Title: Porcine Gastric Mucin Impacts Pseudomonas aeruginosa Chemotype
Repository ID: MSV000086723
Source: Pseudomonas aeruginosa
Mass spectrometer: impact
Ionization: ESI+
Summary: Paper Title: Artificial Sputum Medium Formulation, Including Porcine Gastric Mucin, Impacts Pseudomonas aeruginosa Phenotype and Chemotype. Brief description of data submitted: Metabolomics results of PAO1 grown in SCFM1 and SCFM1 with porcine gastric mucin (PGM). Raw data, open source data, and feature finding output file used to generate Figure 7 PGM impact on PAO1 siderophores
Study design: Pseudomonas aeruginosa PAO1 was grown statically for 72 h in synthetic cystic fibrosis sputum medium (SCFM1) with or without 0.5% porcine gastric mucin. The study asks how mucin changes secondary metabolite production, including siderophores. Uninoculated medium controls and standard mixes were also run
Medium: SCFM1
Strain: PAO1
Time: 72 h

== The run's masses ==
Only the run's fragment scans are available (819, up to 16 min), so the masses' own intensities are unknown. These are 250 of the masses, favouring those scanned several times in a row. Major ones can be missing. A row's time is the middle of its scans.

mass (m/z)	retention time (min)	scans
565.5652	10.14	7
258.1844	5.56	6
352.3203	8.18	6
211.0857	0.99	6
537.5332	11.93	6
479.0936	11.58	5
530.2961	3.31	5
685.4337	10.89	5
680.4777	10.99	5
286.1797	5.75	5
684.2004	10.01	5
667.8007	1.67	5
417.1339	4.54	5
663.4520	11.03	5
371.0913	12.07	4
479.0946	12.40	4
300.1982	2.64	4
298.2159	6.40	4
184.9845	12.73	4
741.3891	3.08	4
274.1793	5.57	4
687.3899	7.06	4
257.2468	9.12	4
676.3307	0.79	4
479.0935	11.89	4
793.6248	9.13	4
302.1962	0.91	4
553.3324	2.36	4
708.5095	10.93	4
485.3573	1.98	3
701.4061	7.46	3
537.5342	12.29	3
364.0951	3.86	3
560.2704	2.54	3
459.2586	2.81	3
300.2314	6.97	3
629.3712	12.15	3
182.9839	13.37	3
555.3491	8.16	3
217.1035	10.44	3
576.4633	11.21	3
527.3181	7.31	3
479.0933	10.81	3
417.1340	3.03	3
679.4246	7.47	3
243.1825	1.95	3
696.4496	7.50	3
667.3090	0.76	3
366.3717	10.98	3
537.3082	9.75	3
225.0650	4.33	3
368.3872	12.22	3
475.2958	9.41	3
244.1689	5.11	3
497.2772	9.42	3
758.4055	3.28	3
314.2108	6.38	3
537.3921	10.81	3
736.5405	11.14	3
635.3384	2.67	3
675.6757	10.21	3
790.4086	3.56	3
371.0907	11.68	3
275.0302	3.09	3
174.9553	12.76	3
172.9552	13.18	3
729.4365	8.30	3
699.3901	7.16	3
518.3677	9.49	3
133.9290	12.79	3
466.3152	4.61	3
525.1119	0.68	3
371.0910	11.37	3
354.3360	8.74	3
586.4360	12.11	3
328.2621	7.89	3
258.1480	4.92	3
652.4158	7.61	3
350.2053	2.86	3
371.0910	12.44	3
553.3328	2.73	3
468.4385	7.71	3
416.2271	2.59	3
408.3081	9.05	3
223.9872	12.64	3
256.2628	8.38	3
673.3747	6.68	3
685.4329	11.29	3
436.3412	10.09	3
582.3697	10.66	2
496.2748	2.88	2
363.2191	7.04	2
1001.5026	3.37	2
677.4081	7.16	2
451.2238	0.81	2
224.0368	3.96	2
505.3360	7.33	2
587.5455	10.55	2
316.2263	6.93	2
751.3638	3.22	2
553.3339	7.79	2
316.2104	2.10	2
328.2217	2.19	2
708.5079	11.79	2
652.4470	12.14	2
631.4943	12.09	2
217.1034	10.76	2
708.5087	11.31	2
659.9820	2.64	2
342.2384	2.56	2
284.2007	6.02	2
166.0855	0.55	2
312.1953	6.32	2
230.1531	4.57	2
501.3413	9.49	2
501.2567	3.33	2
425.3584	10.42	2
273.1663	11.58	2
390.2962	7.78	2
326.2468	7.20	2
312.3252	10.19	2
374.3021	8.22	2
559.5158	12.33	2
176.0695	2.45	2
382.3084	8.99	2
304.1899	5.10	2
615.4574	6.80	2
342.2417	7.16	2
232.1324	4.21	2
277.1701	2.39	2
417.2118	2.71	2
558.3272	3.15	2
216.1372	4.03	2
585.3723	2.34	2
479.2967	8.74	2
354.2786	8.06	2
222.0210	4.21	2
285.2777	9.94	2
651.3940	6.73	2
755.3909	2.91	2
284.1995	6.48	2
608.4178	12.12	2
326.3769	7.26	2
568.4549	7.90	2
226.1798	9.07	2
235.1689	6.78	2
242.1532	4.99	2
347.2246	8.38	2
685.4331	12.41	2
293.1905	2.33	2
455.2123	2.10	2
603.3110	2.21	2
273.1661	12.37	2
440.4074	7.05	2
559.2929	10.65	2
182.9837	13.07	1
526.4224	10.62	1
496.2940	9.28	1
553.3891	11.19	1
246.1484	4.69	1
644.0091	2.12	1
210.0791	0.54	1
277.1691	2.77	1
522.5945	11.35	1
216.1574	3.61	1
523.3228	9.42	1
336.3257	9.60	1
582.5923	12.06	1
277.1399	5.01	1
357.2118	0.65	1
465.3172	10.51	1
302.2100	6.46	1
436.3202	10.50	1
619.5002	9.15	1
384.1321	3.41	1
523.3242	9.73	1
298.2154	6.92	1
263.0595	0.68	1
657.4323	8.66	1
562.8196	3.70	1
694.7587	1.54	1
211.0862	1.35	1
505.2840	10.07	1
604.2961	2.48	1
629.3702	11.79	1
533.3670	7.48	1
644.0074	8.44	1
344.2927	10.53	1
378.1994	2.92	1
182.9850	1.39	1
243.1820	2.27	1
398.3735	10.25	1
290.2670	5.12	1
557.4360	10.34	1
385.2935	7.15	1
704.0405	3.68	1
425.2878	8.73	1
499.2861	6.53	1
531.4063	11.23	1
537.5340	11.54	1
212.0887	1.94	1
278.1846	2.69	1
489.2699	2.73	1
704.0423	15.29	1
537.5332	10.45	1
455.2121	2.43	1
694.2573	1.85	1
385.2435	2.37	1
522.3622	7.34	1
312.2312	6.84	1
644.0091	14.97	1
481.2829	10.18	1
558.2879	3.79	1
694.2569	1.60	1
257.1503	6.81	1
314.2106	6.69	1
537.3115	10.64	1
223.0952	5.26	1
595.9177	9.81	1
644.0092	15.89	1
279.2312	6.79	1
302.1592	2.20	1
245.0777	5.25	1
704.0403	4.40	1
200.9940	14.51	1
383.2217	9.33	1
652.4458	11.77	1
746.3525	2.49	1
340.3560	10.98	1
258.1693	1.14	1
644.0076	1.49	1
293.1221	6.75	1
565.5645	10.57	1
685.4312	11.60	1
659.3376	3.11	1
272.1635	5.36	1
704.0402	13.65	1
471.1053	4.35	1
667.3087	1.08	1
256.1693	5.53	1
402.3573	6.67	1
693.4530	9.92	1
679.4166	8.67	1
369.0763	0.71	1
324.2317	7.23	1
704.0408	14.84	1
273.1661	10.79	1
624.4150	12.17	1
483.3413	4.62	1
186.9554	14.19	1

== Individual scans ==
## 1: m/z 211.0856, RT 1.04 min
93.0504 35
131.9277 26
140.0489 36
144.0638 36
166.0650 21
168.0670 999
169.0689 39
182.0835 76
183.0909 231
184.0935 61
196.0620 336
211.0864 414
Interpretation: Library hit: Pyocyanin; C13H10N2O; [M+H]+; c1ccc2nc3c(=O)cccc-3n(C)c2c1.
Assigned peaks:
  140.0489 C10H6N+ (C3H5NO lost)
  166.0650 C12H8N+ (CH3NO lost)
  168.0670 C11H8N2+•
  183.0909 C12H11N2+ (CO lost)
  196.0620 C12H8N2O+•
  211.0864 C13H11N2O+ precursor

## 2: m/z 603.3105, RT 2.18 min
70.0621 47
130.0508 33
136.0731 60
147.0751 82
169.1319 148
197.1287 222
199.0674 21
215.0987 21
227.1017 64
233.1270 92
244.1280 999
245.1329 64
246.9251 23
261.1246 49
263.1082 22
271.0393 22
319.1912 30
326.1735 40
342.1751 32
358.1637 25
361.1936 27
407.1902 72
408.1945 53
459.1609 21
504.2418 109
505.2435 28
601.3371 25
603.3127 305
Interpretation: [M+H]+ of C29H42N6O8; probably CC(C)C(N)C(=O)N1CCCC1C(=O)NC(Cc1ccc(O)cc1)C(=O)N1CCCC1C(=O)NC(CCC(N)=O)C(=O)O or a near isomer. (p = 0.76).
Assigned peaks:
  147.0751 C5H11N2O3+
  197.1287 C10H17N2O2+
  227.1017 C10H15N2O4+
  233.1270 C13H17N2O2+
  244.1280 C10H18N3O4+
  326.1735 C20H24NO3+
  407.1902 C19H27N4O6+ (C10H16N2O2 lost)
  504.2418 C24H34N5O7+ (C5H9NO lost)
  603.3127 C29H43N6O8+ precursor

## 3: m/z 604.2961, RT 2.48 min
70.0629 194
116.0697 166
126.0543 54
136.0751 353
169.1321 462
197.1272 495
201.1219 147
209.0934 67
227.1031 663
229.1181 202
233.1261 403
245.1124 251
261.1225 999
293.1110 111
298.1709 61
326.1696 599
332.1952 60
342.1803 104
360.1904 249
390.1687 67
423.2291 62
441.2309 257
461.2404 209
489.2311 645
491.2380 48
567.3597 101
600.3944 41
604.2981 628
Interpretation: [M+H]+ of C29H41N5O9; probably beta-casochemotide-1, CC(C)C(NC(=O)C1CCCN1C(=O)C(N)Cc1ccc(O)cc1)C(=O)NC(CCC(=O)O)C(=O)N1CCCC1C(=O)O or a near isomer. (p = 0.77).
Assigned peaks:
  116.0697 C5H10NO2+
  126.0543 C6H8NO2+
  136.0751 C8H10NO+
  169.1321 C9H17N2O+
  197.1272 C10H17N2O2+
  201.1219 C9H17N2O3+
  229.1181 C10H17N2O4+
  233.1261 C11H15N5O+•
  245.1124 C10H17N2O5+
  261.1225 C14H17N2O3+
  298.1709 C9H24N5O6+
  326.1696 C15H24N3O5+
  332.1952 C18H26N3O3+
  342.1803 C19H24N3O3+
  360.1904 C19H26N3O4+
  441.2309 C20H33N4O7+ (C9H9NO2 lost)
  489.2311 C24H33N4O7+ (C5H9NO2 lost)
  604.2981 C29H42N5O9+ precursor

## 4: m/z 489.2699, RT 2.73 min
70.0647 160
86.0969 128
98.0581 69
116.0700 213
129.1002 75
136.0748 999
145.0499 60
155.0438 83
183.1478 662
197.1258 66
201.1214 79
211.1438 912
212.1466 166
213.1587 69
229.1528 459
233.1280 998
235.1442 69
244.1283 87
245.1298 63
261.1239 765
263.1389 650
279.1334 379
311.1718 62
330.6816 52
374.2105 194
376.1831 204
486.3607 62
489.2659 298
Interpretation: [M+H]+ of C25H36N4O6; a weak lead is CC(C)CC(N)C(=O)N1CCCC1C(=O)NC(Cc1ccc(O)cc1)C(=O)N1CCCC1C(=O)O or something close to it. (p = 0.52).
Candidates for C25H36N4O6 [M+H]+, with the chance of each:
  CC(C)CC(N)C(=O)N1CCCC1C(=O)NC(Cc1ccc(O)cc1)C(=O)N1CCCC1C(=O)O 34%
  CCC(C)C(N)C(=O)N1CCCC1C(=O)NC(Cc1ccc(O)cc1)C(=O)N1CCCC1C(=O)O (in silico) 6%
  not listed 60%
Assigned peaks:
  70.0647 C4H8N+
  86.0969 C5H12N+
  116.0700 C5H10NO2+
  136.0748 C8H10NO+
  155.0438 C6H7N2O3+
  183.1478 C10H19N2O+
  211.1438 C11H19N2O2+
  213.1587 C11H21N2O2+
  229.1528 C11H21N2O3+
  233.1280 C13H17N2O2+
  235.1442 C13H19N2O2+
  244.1283 C10H18N3O4+
  261.1239 C17H15N3+•
  263.1389 C14H19N2O3+
  279.1334 C14H19N2O4+
  374.2105 C23H26N4O+•
  489.2659 C25H37N4O6+ precursor

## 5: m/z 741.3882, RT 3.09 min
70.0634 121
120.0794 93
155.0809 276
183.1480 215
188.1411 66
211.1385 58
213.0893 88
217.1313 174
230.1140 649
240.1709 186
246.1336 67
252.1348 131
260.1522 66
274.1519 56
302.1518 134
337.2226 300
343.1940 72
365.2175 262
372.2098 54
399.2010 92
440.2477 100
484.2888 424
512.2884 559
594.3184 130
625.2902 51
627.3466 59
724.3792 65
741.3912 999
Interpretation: [M+H]+ of C36H52N8O9; a weak lead is CCC(C)C(NC(=O)C1CCCN1C(=O)CNC(=O)C1CCCN1C(=O)C(N)Cc1ccccc1)C(=O)N1CCCC1C(=O)NC(CC(N)=O)C(=O)O or something close to it. (p = 0.66). Class: Polypeptides.
Assigned peaks:
  120.0794 C8H10N+
  155.0809 C7H11N2O2+
  183.1480 C10H19N2O+
  211.1385 C6H19N4O4+
  213.0893 C14H13O2+
  217.1313 C11H15N5+•
  230.1140 C10H12N7+
  260.1522 C15H20N2O2+•
  302.1518 C21H20NO+
  337.2226 C17H29N4O3+
  440.2477 C20H34N5O6+
  512.2884 C32H38N3O3+
  594.3184 C34H40N7O3+
  741.3912 C36H53N8O9+ precursor

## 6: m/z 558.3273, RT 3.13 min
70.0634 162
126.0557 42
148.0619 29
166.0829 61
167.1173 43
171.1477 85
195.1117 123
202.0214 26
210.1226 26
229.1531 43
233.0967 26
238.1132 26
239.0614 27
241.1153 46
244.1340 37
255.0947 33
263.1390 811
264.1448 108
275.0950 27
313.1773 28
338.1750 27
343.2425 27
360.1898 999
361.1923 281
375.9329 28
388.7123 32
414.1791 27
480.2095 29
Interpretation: [M+H]+ of C29H43N5O6; probably CC(C)C(N)C(=O)NC(C(=O)N1CCCC1C(=O)N1CCCC1C(=O)NC(Cc1ccccc1)C(=O)O)C(C)C or a near isomer. (p = 0.76).
Assigned peaks:
  167.1173 C9H15N2O+
  171.1477 C9H19N2O+
  195.1117 C10H15N2O2+
  229.1531 C11H21N2O3+
  263.1390 C14H19N2O3+
  360.1898 C19H26N3O4+ (C10H18N2O2 lost)

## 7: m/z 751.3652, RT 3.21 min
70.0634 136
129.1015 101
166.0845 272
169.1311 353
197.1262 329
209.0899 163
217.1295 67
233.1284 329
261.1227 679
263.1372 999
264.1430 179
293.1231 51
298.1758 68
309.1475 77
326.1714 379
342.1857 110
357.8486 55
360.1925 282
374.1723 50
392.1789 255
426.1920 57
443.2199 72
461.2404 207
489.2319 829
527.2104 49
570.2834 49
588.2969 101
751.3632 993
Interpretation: [M+H]+ of C38H50N6O10; probably CC(C)C(NC(=O)C1CCCN1C(=O)C(N)Cc1ccc(O)cc1)C(=O)NC(CCC(=O)O)C(=O)N1CCCC1C(=O)NC(Cc1ccccc1)C(=O)O or a near isomer. (p = 0.76).
Assigned peaks:
  129.1015 C6H13N2O+
  166.0845 C7H10N4O+•
  197.1262 C8H15N5O+•
  209.0899 C8H11N5O2+•
  217.1295 C8H17N4O3+
  233.1284 C13H17N2O2+
  261.1227 C14H17N2O3+
  263.1372 C14H19N2O3+
  298.1758 C14H24N3O4+
  309.1475 C20H21O3+
  426.1920 C25H24N5O2+
  443.2199 C29H31O4+
  489.2319 C24H33N4O7+
  588.2969 C36H38N5O3+
  751.3632 C38H51N6O10+ precursor

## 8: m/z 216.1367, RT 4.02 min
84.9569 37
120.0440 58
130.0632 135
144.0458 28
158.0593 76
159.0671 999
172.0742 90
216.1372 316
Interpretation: Tentatively Pseudane V, CCCCCc1cc(=O)c2ccccc2[nH]1 (C14H17NO, [M+H]+). (p = 0.53).
Candidates for C14H17NO [M+H]+, with the chance of each:
  Pseudane V, CCCCCc1cc(=O)c2ccccc2[nH]1 53%
  2-isopentylquinoline-4-one, CC(C)CCc1cc(=O)c2ccccc2[nH]1 10%
  not listed 37%
Assigned peaks:
  120.0440 C7H6NO+ (C7H12 lost)
  158.0593 C10H8NO+ (C4H10 lost)
  159.0671 C10H9NO+•
  172.0742 C11H10NO+ (C3H8 lost)
  216.1372 C14H18NO+ precursor

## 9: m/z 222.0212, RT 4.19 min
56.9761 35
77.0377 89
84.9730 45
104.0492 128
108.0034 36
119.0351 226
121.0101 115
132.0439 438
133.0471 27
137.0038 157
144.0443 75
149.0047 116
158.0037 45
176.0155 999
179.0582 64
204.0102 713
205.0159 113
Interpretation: Tentative: Aeruginoic acid (C10H7NO3S, [M+H]+), C(=O)(O)c1csc(-c2ccccc2O)n1, or a close isomer.
Assigned peaks:
  104.0492 C7H6N+ (C3H2O3S lost)
  132.0439 C8H6NO+ (C2H2O2S lost)
  149.0047 C8H5OS+ (C2H3NO2 lost)
  176.0155 C9H6NOS+ (CH2O2 lost)
  204.0102 C10H6NO2S+ (H2O lost)

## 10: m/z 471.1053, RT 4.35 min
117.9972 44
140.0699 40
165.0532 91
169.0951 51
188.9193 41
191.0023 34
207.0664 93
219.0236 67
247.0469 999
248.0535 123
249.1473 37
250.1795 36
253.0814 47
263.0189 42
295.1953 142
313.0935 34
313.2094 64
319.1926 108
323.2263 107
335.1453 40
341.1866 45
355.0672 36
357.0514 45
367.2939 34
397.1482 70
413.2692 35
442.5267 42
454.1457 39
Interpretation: Likely phenazine-1-carboxylic acid, O=C(O)c1cccc2nc3ccccc3nc12 (C13H8N2O2, [2M+Na]+). (p = 0.89). Class: Diazanaphthalenes. This ion alone may not settle the call.
Assigned peaks:
  207.0664 C12H7N4+
  247.0469 C13H8N2NaO2+

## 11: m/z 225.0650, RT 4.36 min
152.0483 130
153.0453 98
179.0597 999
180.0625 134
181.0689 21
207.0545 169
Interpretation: Appears at about the same time as scan 10, and together they fit one molecule, C13H8N2O2, as [2M+Na]+ there and [M+H]+ here. phenazine-1-carboxylic acid, C13H8N2O2, [M+H]+, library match (level 2). SMILES O=C(O)c1cccc2nc3ccccc3nc12 Isomers are not excluded.
Assigned peaks:
  152.0483 C11H6N+ (C2H3NO2 lost)
  179.0597 C12H7N2+ (CH2O2 lost)
  207.0545 C13H7N2O+ (H2O lost)

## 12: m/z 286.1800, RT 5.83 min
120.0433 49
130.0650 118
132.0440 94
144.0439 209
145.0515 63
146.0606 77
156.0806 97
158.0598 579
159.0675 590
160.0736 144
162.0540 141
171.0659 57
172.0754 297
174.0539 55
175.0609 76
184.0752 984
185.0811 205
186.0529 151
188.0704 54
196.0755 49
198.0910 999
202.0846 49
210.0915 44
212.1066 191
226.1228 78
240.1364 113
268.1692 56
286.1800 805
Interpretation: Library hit: CCCCCC=CCc1c(C)c(O)c2ccccc2[n+]1[O-]; C18H23NO2; [M+H]+.
Assigned peaks:
  120.0433 C7H6NO+ (C11H18O lost)
  130.0650 C9H8N+ (C9H16O2 lost)
  132.0440 C8H6NO+ (C10H18O lost)
  144.0439 C9H6NO+ (C9H18O lost)
  156.0806 C11H10N+ (C7H14O2 lost)
  158.0598 C10H8NO+ (C8H16O lost)
  159.0675 C10H9NO+•
  162.0540 C9H8NO2+ (C9H16 lost)
  172.0754 C11H10NO+ (C7H14O lost)
  174.0539 C10H8NO2+ (piece *c1c(C)c(O)c2ccccc2[n+]1[O-])
  184.0752 C12H10NO+ (C6H14O lost)
  188.0704 C11H10NO2+ (piece *Cc1c(C)c(O)c2ccccc2[n+]1[O-])
  198.0910 C13H12NO+ (C5H12O lost)
  202.0846 C12H12NO2+ (C6H12 lost)
  212.1066 C14H14NO+ (C4H10O lost)
  226.1228 C15H16NO+ (C3H8O lost)
  240.1364 C16H18NO+ (C2H6O lost)
  268.1692 C18H22NO+ (H2O lost)
  286.1800 C18H24NO2+ precursor

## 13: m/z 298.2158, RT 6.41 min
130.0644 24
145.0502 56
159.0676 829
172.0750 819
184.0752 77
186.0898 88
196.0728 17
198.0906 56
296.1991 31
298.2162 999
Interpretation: C20H27NO, [M+H]+: CCCCCCCCC=CCc1cc(=O)c2ccccc2[nH]1 or an isomer (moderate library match). The spectrum does not place double bonds or branches.
Assigned peaks:
  130.0644 C9H8N+ (C11H20O lost)
  159.0676 C10H9NO+•
  172.0750 C11H10NO+ (C9H18 lost)
  184.0752 C12H10NO+ (C8H18 lost)
  186.0898 C12H12NO+ (C8H16 lost)
  198.0906 C13H12NO+ (C7H16 lost)
  298.2162 C20H28NO+ precursor

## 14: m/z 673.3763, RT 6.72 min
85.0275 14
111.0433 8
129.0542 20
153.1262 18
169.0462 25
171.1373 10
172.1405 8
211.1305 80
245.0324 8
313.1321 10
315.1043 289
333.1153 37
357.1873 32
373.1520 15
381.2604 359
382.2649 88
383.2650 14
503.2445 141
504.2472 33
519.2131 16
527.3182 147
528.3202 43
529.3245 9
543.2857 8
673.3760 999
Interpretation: [M+Na]+ of C32H58O13; a weak lead is Rha-Rha-C10-C10, CCCCCCCC(CC(=O)O)OC(=O)CC(CCCCCCC)OC1OC(C)C(O)C(O)C1OC1OC(C)C(O)C(O)C1O or something close to it. (p = 0.67).
Assigned peaks:
  129.0542 C6H9O3+
  153.1262 C10H17O+
  169.0462 C6H10NaO4+
  211.1305 C10H20NaO3+
  315.1043 C12H20NaO8+
  357.1873 C16H30NaO7+
  527.3182 C26H48NaO9+ (C6H10O4 lost)
  673.3760 C32H58NaO13+ precursor

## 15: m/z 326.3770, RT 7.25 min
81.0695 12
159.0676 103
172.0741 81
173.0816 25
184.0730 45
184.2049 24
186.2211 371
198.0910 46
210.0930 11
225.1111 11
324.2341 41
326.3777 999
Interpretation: Didecyl-dimethylammonium, CCCCCCCCCC[N+](C)(C)CCCCCCCCCC or a close isomer (C22H48N, [M]+). (p = 0.95).
Assigned peaks:
  184.2049 C12H26N+ (C10H22 lost)
  186.2211 C12H28N+ (C10H20 lost)
  326.3777 C22H48N+ precursor

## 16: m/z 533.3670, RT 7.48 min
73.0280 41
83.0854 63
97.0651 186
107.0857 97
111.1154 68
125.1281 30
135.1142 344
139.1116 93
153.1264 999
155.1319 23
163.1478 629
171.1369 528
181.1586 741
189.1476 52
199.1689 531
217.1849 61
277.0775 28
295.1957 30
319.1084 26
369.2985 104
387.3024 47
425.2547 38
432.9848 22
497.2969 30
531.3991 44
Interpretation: [M+H]+ of C28H52O9; a weak lead is CCCCCCCCCC(CC(=O)OC(CCCCCCC)CC(=O)O)OC1OC(C)C(O)C(O)C1O or something close to it. (p = 0.52).
Candidates for C28H52O9 [M+H]+, with the chance of each:
  CCCCCCCCCC(CC(=O)OC(CCCCCCC)CC(=O)O)OC1OC(C)C(O)C(O)C1O 13%
  CCCCCCCCCC(CC(=O)O)OC(=O)CC(CCCCCCC)OC1OC(C)C(O)C(O)C1O 13%
  not listed 74%
Assigned peaks:
  73.0280 C3H5O2+
  83.0854 C6H11+
  97.0651 C6H9O+
  107.0857 C8H11+
  139.1116 C9H15O+
  153.1264 C10H17O+
  163.1478 C12H19+
  171.1369 C10H19O2+
  181.1586 C12H21O+
  189.1476 C10H21O3+
  199.1689 C12H23O2+
  369.2985 C22H41O4+ (C6H12O5 lost)

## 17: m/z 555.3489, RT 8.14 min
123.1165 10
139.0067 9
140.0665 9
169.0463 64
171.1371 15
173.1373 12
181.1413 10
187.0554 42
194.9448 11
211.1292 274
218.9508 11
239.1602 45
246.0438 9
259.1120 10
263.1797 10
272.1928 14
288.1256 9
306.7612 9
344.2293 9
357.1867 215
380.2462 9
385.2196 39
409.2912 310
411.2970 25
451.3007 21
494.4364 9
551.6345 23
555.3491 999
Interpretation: [M+Na]+ of C28H52O9; a weak lead is CCCCCCCCCC(CC(=O)O)OC(=O)CC(CCCCCCC)OC1OC(C)C(O)C(O)C1O or something close to it. (p = 0.52). Class: Fatty Acyls.
Candidates for C28H52O9 [M+Na]+, with the chance of each:
  CCCCCCCCCC(CC(=O)O)OC(=O)CC(CCCCCCC)OC1OC(C)C(O)C(O)C1O 40%
  CCCCCCCCCC(CC(=O)OC(CCCCCCC)CC(=O)O)OC1OC(C)C(O)C(O)C1O 15%
  not listed 45%
Assigned peaks:
  169.0463 C6H10NaO4+
  171.1371 C10H19O2+
  211.1292 C10H20NaO3+
  239.1602 C12H24NaO3+
  357.1867 C16H30NaO7+ (C12H22O2 lost)
  409.2912 C22H42NaO5+ (C6H10O4 lost)
  451.3007 C24H44NaO6+ (C4H8O3 lost)
  555.3491 C28H52NaO9+ precursor

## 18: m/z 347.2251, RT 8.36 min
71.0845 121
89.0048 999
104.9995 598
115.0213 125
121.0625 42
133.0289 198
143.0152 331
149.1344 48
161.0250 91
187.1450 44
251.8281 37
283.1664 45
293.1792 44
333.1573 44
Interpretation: [M+H]+ of C18H34O4S; a weak lead is 3-(3-dodecoxy-3-oxopropyl)sulfanylpropanoic acid, CCCCCCCCCCCCOC(=O)CCSCCC(=O)O or something close to it. (p = 0.56).
Assigned peaks:
  71.0845 C5H11+
  89.0048 C3H5OS+
  104.9995 C3H5O2S+
  115.0213 C5H7OS+
  143.0152 C6H7O2S+

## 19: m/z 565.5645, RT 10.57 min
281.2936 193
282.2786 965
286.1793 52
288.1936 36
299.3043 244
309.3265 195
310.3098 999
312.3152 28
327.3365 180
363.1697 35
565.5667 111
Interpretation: [M+H]+ of C36H72N2O2; probably N-[2-(hexadecanoylamino)ethyl]octadecanamide, CCCCCCCCCCCCCCCCCC(=O)NCCNC(=O)CCCCCCCCCCCCCCC or a near isomer. (p = 0.73). Class: Fatty Acyls.
Assigned peaks:
  281.2936 C18H37N2+
  282.2786 C18H36NO+
  299.3043 C18H39N2O+
  309.3265 C20H41N2+
  310.3098 C20H40NO+
  327.3365 C20H43N2O+
  565.5667 C36H73N2O2+ precursor

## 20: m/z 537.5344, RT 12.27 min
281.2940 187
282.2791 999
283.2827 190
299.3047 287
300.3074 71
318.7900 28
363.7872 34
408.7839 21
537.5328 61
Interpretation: [M+H]+ of C34H68N2O2; a weak lead is N-[2-(hexadecanoylamino)ethyl]hexadecanamide, CCCCCCCCCCCCCCCC(=O)NCCNC(=O)CCCCCCCCCCCCCCC or something close to it. (p = 0.68).
Assigned peaks:
  281.2940 C18H37N2+
  282.2791 C18H36NO+
  299.3047 C18H39N2O+
  537.5328 C34H69N2O2+ precursor

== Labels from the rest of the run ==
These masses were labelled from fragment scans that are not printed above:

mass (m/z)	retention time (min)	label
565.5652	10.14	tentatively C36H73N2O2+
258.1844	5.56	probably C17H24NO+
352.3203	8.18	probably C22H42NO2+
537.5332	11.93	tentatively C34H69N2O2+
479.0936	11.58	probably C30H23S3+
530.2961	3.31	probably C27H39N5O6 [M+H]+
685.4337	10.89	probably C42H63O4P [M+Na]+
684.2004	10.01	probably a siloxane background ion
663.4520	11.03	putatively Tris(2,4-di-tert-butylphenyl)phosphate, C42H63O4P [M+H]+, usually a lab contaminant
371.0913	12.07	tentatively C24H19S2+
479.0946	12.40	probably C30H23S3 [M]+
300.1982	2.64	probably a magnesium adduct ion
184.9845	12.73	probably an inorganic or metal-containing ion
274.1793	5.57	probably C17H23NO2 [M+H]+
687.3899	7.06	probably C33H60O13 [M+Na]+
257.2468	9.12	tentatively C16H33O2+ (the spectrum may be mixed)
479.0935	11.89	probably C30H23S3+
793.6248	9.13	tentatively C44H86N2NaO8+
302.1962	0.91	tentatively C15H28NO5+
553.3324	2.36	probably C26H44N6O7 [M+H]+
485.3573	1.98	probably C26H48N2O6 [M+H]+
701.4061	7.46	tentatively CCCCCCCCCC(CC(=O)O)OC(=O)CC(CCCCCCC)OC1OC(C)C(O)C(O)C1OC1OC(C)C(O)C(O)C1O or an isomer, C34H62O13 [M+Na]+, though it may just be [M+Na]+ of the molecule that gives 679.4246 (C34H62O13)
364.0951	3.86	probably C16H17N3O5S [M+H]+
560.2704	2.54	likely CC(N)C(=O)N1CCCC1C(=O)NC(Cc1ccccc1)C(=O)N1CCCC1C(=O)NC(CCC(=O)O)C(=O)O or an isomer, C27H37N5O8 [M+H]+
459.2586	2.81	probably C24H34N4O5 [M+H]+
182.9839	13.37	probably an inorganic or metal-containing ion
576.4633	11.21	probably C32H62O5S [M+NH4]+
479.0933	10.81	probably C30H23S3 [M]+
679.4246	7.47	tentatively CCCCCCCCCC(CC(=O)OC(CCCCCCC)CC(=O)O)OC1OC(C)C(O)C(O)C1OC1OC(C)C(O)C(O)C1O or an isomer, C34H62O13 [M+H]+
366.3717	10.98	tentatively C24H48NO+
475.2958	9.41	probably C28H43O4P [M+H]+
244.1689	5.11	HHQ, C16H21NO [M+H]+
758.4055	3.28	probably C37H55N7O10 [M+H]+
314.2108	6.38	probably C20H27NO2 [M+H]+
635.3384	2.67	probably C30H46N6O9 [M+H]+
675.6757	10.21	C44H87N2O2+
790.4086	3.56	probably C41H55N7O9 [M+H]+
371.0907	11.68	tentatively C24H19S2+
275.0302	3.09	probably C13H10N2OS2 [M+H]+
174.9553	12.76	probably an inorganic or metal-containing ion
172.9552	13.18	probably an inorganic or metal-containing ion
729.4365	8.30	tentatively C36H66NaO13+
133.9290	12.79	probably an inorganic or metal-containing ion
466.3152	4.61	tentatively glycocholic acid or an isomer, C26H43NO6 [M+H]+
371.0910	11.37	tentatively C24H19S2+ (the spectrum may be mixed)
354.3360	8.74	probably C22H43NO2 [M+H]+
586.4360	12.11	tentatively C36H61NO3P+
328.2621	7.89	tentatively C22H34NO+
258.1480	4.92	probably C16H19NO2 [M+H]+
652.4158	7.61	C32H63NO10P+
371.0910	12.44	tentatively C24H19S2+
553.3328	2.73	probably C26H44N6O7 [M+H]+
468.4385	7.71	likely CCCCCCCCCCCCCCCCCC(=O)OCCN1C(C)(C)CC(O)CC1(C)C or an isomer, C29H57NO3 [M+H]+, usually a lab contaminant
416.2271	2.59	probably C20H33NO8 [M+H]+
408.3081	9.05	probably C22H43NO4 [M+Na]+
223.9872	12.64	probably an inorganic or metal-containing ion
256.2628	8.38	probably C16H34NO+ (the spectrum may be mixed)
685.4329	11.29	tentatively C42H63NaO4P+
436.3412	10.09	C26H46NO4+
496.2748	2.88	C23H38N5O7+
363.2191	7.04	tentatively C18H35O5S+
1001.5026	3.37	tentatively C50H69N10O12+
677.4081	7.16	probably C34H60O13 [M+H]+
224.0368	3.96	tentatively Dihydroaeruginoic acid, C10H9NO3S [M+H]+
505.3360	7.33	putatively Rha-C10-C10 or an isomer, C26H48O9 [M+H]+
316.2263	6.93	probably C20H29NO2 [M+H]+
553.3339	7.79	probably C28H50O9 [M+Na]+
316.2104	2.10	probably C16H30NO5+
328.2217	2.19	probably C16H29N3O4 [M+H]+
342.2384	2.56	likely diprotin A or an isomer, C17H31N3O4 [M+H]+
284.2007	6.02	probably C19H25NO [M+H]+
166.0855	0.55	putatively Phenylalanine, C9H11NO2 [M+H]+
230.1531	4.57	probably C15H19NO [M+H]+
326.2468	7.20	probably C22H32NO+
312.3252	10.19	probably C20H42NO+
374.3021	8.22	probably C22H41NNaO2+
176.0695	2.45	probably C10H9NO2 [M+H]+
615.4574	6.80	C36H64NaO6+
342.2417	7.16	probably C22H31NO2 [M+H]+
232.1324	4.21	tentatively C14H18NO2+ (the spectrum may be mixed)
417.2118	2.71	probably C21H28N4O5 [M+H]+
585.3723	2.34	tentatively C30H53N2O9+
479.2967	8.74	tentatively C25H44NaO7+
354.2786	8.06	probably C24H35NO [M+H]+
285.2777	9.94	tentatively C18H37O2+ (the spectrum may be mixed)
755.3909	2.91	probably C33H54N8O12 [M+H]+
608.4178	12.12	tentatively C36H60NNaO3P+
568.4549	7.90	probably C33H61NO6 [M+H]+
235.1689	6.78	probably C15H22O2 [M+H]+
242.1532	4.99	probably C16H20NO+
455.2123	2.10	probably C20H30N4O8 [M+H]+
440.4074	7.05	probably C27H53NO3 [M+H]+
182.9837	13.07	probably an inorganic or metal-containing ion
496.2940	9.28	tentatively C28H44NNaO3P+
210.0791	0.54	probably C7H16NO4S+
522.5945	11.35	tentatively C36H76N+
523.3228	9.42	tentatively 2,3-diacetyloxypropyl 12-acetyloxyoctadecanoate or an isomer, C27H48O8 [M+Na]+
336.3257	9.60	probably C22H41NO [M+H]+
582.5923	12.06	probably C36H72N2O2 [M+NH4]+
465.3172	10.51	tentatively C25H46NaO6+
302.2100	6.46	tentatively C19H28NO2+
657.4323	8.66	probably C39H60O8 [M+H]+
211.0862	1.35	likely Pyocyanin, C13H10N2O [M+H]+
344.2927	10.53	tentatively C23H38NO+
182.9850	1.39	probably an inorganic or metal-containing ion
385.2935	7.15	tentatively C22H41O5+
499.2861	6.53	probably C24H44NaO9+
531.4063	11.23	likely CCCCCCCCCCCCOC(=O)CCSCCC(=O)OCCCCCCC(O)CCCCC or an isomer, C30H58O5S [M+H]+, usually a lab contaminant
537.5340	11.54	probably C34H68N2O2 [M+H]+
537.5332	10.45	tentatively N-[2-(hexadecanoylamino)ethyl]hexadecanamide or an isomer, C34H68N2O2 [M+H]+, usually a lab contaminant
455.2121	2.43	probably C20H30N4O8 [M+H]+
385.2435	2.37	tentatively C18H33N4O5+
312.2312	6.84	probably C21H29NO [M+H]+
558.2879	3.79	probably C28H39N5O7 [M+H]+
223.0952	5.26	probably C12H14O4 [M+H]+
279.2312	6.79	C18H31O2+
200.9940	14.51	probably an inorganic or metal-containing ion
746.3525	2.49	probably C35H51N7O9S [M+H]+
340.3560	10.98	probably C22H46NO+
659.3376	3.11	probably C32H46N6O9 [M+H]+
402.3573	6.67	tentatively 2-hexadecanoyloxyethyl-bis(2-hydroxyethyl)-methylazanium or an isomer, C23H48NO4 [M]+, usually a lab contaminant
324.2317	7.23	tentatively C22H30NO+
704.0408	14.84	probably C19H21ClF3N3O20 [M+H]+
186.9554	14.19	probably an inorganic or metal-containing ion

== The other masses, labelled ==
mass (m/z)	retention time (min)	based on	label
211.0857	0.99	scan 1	putatively Pyocyanin, C13H10N2O [M+H]+
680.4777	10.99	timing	probably [M+NH4]+ of the molecule that gives 663.4520 (putatively Tris(2,4-di-tert-butylphenyl)phosphate), usually a lab contaminant
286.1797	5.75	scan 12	putatively CCCCCC=CCc1c(C)c(O)c2ccccc2[n+]1[O-], C18H23NO2 [M+H]+
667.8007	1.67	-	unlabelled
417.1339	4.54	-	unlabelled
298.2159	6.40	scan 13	tentatively CCCCCCCCC=CCc1cc(=O)c2ccccc2[nH]1 or an isomer, C20H27NO [M+H]+
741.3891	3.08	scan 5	tentatively CCC(C)C(NC(=O)C1CCCN1C(=O)CNC(=O)C1CCCN1C(=O)C(N)Cc1ccccc1)C(=O)N1CCCC1C(=O)NC(CC(N)=O)C(=O)O or an isomer, C36H52N8O9 [M+H]+
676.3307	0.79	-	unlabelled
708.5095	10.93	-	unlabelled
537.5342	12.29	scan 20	tentatively N-[2-(hexadecanoylamino)ethyl]hexadecanamide or an isomer, C34H68N2O2 [M+H]+, usually a lab contaminant
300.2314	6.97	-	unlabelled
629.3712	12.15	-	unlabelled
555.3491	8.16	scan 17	tentatively CCCCCCCCCC(CC(=O)O)OC(=O)CC(CCCCCCC)OC1OC(C)C(O)C(O)C1O or an isomer, C28H52O9 [M+Na]+
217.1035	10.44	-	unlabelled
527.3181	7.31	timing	probably [M+Na]+ of the molecule that gives 505.3360 (putatively Rha-C10-C10 or an isomer)
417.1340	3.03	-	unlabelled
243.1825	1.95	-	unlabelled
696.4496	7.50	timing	probably [M+NH4]+ of the molecule that gives 679.4246 (C34H62O13)
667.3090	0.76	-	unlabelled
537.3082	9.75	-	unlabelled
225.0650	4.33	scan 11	putatively phenazine-1-carboxylic acid, C13H8N2O2 [M+H]+
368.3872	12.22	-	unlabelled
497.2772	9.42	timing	probably [M+Na]+ of the molecule that gives 475.2958 (C28H43O4P)
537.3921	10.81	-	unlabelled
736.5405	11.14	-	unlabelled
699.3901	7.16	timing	probably [M+Na]+ of the molecule that gives 677.4081 (C34H60O13)
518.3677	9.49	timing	probably [M+NH4]+ of the molecule that gives 523.3228 (C27H48O8)
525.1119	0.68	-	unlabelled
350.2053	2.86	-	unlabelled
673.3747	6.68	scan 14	tentatively Rha-Rha-C10-C10 or an isomer, C32H58O13 [M+Na]+
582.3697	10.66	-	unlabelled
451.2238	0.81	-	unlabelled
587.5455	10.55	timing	probably [M+Na]+ of the molecule that gives 565.5645 (likely N-[2-(hexadecanoylamino)ethyl]octadecanamide or an isomer), usually a lab contaminant
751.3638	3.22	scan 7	likely CC(C)C(NC(=O)C1CCCN1C(=O)C(N)Cc1ccc(O)cc1)C(=O)NC(CCC(=O)O)C(=O)N1CCCC1C(=O)NC(Cc1ccccc1)C(=O)O or an isomer, C38H50N6O10 [M+H]+
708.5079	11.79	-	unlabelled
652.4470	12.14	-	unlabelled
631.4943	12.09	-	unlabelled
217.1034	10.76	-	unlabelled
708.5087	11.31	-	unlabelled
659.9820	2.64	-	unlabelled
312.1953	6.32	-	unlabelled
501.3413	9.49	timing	probably [M+H]+ of the molecule that gives 523.3228 (C27H48O8)
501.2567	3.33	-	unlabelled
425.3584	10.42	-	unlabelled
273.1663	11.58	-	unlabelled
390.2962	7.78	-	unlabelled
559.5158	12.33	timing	probably [M+Na]+ of the molecule that gives 537.5342 (tentatively N-[2-(hexadecanoylamino)ethyl]hexadecanamide or an isomer), usually a lab contaminant
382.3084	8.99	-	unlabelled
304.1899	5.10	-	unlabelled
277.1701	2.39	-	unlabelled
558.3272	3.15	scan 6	likely CC(C)C(N)C(=O)NC(C(=O)N1CCCC1C(=O)N1CCCC1C(=O)NC(Cc1ccccc1)C(=O)O)C(C)C or an isomer, C29H43N5O6 [M+H]+
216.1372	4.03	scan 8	tentatively Pseudane V, C14H17NO [M+H]+
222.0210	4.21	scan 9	tentatively Aeruginoic acid or an isomer, C10H7NO3S [M+H]+
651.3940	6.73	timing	probably [M+H]+ of the molecule that gives 673.3747 (tentatively Rha-Rha-C10-C10 or an isomer)
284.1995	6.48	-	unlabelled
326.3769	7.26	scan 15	Didecyl-dimethylammonium or an isomer, C22H48N [M]+, usually a lab contaminant
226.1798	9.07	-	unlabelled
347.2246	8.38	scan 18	tentatively 3-(3-dodecoxy-3-oxopropyl)sulfanylpropanoic acid or an isomer, C18H34O4S [M+H]+, usually a lab contaminant
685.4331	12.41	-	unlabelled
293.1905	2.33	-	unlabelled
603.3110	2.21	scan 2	likely CC(C)C(N)C(=O)N1CCCC1C(=O)NC(Cc1ccc(O)cc1)C(=O)N1CCCC1C(=O)NC(CCC(N)=O)C(=O)O or an isomer, C29H42N6O8 [M+H]+
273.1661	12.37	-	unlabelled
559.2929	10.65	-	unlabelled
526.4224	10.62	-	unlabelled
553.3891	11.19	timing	probably [M+Na]+ of the molecule that gives 531.4063 (likely CCCCCCCCCCCCOC(=O)CCSCCC(=O)OCCCCCCC(O)CCCCC or an isomer), usually a lab contaminant
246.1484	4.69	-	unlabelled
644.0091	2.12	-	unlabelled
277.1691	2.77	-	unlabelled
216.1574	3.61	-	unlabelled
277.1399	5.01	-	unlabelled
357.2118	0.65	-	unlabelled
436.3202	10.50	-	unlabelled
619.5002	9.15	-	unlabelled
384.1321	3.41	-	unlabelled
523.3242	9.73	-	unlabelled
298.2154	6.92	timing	probably [M+H-H2O]+ of the molecule that gives 316.2263 (C20H29NO2)
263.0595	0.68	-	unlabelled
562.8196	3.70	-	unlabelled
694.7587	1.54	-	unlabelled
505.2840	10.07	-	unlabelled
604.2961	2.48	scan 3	likely beta-casochemotide-1 or an isomer, C29H41N5O9 [M+H]+
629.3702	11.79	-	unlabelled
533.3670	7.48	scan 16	tentatively CCCCCCCCCC(CC(=O)OC(CCCCCCC)CC(=O)O)OC1OC(C)C(O)C(O)C1O or an isomer, C28H52O9 [M+H]+
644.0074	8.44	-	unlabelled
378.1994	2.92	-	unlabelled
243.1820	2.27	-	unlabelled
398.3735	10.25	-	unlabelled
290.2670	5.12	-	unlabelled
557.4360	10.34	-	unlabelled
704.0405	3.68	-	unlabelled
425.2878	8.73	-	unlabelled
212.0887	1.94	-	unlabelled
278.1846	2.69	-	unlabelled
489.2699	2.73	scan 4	tentatively CC(C)CC(N)C(=O)N1CCCC1C(=O)NC(Cc1ccc(O)cc1)C(=O)N1CCCC1C(=O)O or an isomer, C25H36N4O6 [M+H]+
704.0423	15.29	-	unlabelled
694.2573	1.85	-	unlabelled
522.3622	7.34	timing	probably [M+NH4]+ of the molecule that gives 505.3360 (putatively Rha-C10-C10 or an isomer)
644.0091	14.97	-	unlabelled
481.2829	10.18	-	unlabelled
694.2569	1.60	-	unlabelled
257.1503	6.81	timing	probably [M+Na]+ of the molecule that gives 235.1689 (C15H22O2)
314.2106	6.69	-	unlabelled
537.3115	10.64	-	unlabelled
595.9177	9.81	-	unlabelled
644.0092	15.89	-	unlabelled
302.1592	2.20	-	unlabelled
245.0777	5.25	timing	probably [M+Na]+ of the molecule that gives 223.0952 (C12H14O4)
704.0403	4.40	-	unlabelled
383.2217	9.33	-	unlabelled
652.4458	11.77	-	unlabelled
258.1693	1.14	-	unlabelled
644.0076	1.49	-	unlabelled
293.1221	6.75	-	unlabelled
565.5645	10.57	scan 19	likely N-[2-(hexadecanoylamino)ethyl]octadecanamide or an isomer, C36H72N2O2 [M+H]+, usually a lab contaminant
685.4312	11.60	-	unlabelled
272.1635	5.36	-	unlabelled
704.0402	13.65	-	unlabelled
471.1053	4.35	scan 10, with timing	probably [2M+Na]+ of the molecule that gives 225.0650 (putatively phenazine-1-carboxylic acid)
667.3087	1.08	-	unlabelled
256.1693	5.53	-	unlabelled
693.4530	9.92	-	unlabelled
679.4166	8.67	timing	probably [M+Na]+ of the molecule that gives 657.4323 (C39H60O8)
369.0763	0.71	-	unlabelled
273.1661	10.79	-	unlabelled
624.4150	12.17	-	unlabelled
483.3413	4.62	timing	probably [M+NH4]+ of the molecule that gives 466.3152 (tentatively glycocholic acid or an isomer)

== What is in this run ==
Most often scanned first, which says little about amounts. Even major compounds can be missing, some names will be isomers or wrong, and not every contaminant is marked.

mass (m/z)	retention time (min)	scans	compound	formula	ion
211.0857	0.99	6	putatively Pyocyanin	C13H10N2O	[M+H]+
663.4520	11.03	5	putatively Tris(2,4-di-tert-butylphenyl)phosphate, usually a lab contaminant	C42H63O4P	[M+H]+
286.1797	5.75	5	putatively CCCCCC=CCc1c(C)c(O)c2ccccc2[n+]1[O-]	C18H23NO2	[M+H]+
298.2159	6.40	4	tentatively CCCCCCCCC=CCc1cc(=O)c2ccccc2[nH]1 or an isomer	C20H27NO	[M+H]+
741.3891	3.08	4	tentatively CCC(C)C(NC(=O)C1CCCN1C(=O)CNC(=O)C1CCCN1C(=O)C(N)Cc1ccccc1)C(=O)N1CCCC1C(=O)NC(CC(N)=O)C(=O)O or an isomer	C36H52N8O9	[M+H]+
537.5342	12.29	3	tentatively N-[2-(hexadecanoylamino)ethyl]hexadecanamide or an isomer, usually a lab contaminant	C34H68N2O2	[M+H]+
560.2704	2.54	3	likely CC(N)C(=O)N1CCCC1C(=O)NC(Cc1ccccc1)C(=O)N1CCCC1C(=O)NC(CCC(=O)O)C(=O)O or an isomer	C27H37N5O8	[M+H]+
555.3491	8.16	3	tentatively CCCCCCCCCC(CC(=O)O)OC(=O)CC(CCCCCCC)OC1OC(C)C(O)C(O)C1O or an isomer	C28H52O9	[M+Na]+
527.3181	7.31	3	putatively Rha-C10-C10 or an isomer	C26H48O9	probably [M+Na]+
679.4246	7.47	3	tentatively CCCCCCCCCC(CC(=O)OC(CCCCCCC)CC(=O)O)OC1OC(C)C(O)C(O)C1OC1OC(C)C(O)C(O)C1O or an isomer	C34H62O13	[M+H]+
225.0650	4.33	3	putatively phenazine-1-carboxylic acid	C13H8N2O2	[M+H]+
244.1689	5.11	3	HHQ	C16H21NO	[M+H]+
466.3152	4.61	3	tentatively glycocholic acid or an isomer	C26H43NO6	[M+H]+
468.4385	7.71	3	likely CCCCCCCCCCCCCCCCCC(=O)OCCN1C(C)(C)CC(O)CC1(C)C or an isomer, usually a lab contaminant	C29H57NO3	[M+H]+
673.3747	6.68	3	tentatively Rha-Rha-C10-C10 or an isomer	C32H58O13	[M+Na]+
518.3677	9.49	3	tentatively 2,3-diacetyloxypropyl 12-acetyloxyoctadecanoate or an isomer	C27H48O8	probably [M+NH4]+
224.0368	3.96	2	tentatively Dihydroaeruginoic acid	C10H9NO3S	[M+H]+
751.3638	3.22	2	likely CC(C)C(NC(=O)C1CCCN1C(=O)C(N)Cc1ccc(O)cc1)C(=O)NC(CCC(=O)O)C(=O)N1CCCC1C(=O)NC(Cc1ccccc1)C(=O)O or an isomer	C38H50N6O10	[M+H]+
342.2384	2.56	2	likely diprotin A or an isomer	C17H31N3O4	[M+H]+
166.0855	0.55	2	putatively Phenylalanine	C9H11NO2	[M+H]+
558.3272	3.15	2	likely CC(C)C(N)C(=O)NC(C(=O)N1CCCC1C(=O)N1CCCC1C(=O)NC(Cc1ccccc1)C(=O)O)C(C)C or an isomer	C29H43N5O6	[M+H]+
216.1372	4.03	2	tentatively Pseudane V	C14H17NO	[M+H]+
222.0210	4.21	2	tentatively Aeruginoic acid or an isomer	C10H7NO3S	[M+H]+
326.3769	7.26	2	Didecyl-dimethylammonium or an isomer, usually a lab contaminant	C22H48N	[M]+
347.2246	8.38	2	tentatively 3-(3-dodecoxy-3-oxopropyl)sulfanylpropanoic acid or an isomer, usually a lab contaminant	C18H34O4S	[M+H]+
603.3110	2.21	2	likely CC(C)C(N)C(=O)N1CCCC1C(=O)NC(Cc1ccc(O)cc1)C(=O)N1CCCC1C(=O)NC(CCC(N)=O)C(=O)O or an isomer	C29H42N6O8	[M+H]+
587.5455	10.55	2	likely N-[2-(hexadecanoylamino)ethyl]octadecanamide or an isomer, usually a lab contaminant	C36H72N2O2	probably [M+Na]+
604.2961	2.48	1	likely beta-casochemotide-1 or an isomer	C29H41N5O9	[M+H]+
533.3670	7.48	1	tentatively CCCCCCCCCC(CC(=O)OC(CCCCCCC)CC(=O)O)OC1OC(C)C(O)C(O)C1O or an isomer	C28H52O9	[M+H]+
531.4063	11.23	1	likely CCCCCCCCCCCCOC(=O)CCSCCC(=O)OCCCCCCC(O)CCCCC or an isomer, usually a lab contaminant	C30H58O5S	[M+H]+
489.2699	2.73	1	tentatively CC(C)CC(N)C(=O)N1CCCC1C(=O)NC(Cc1ccc(O)cc1)C(=O)N1CCCC1C(=O)O or an isomer	C25H36N4O6	[M+H]+
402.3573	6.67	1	tentatively 2-hexadecanoyloxyethyl-bis(2-hydroxyethyl)-methylazanium or an isomer, usually a lab contaminant	C23H48NO4	[M]+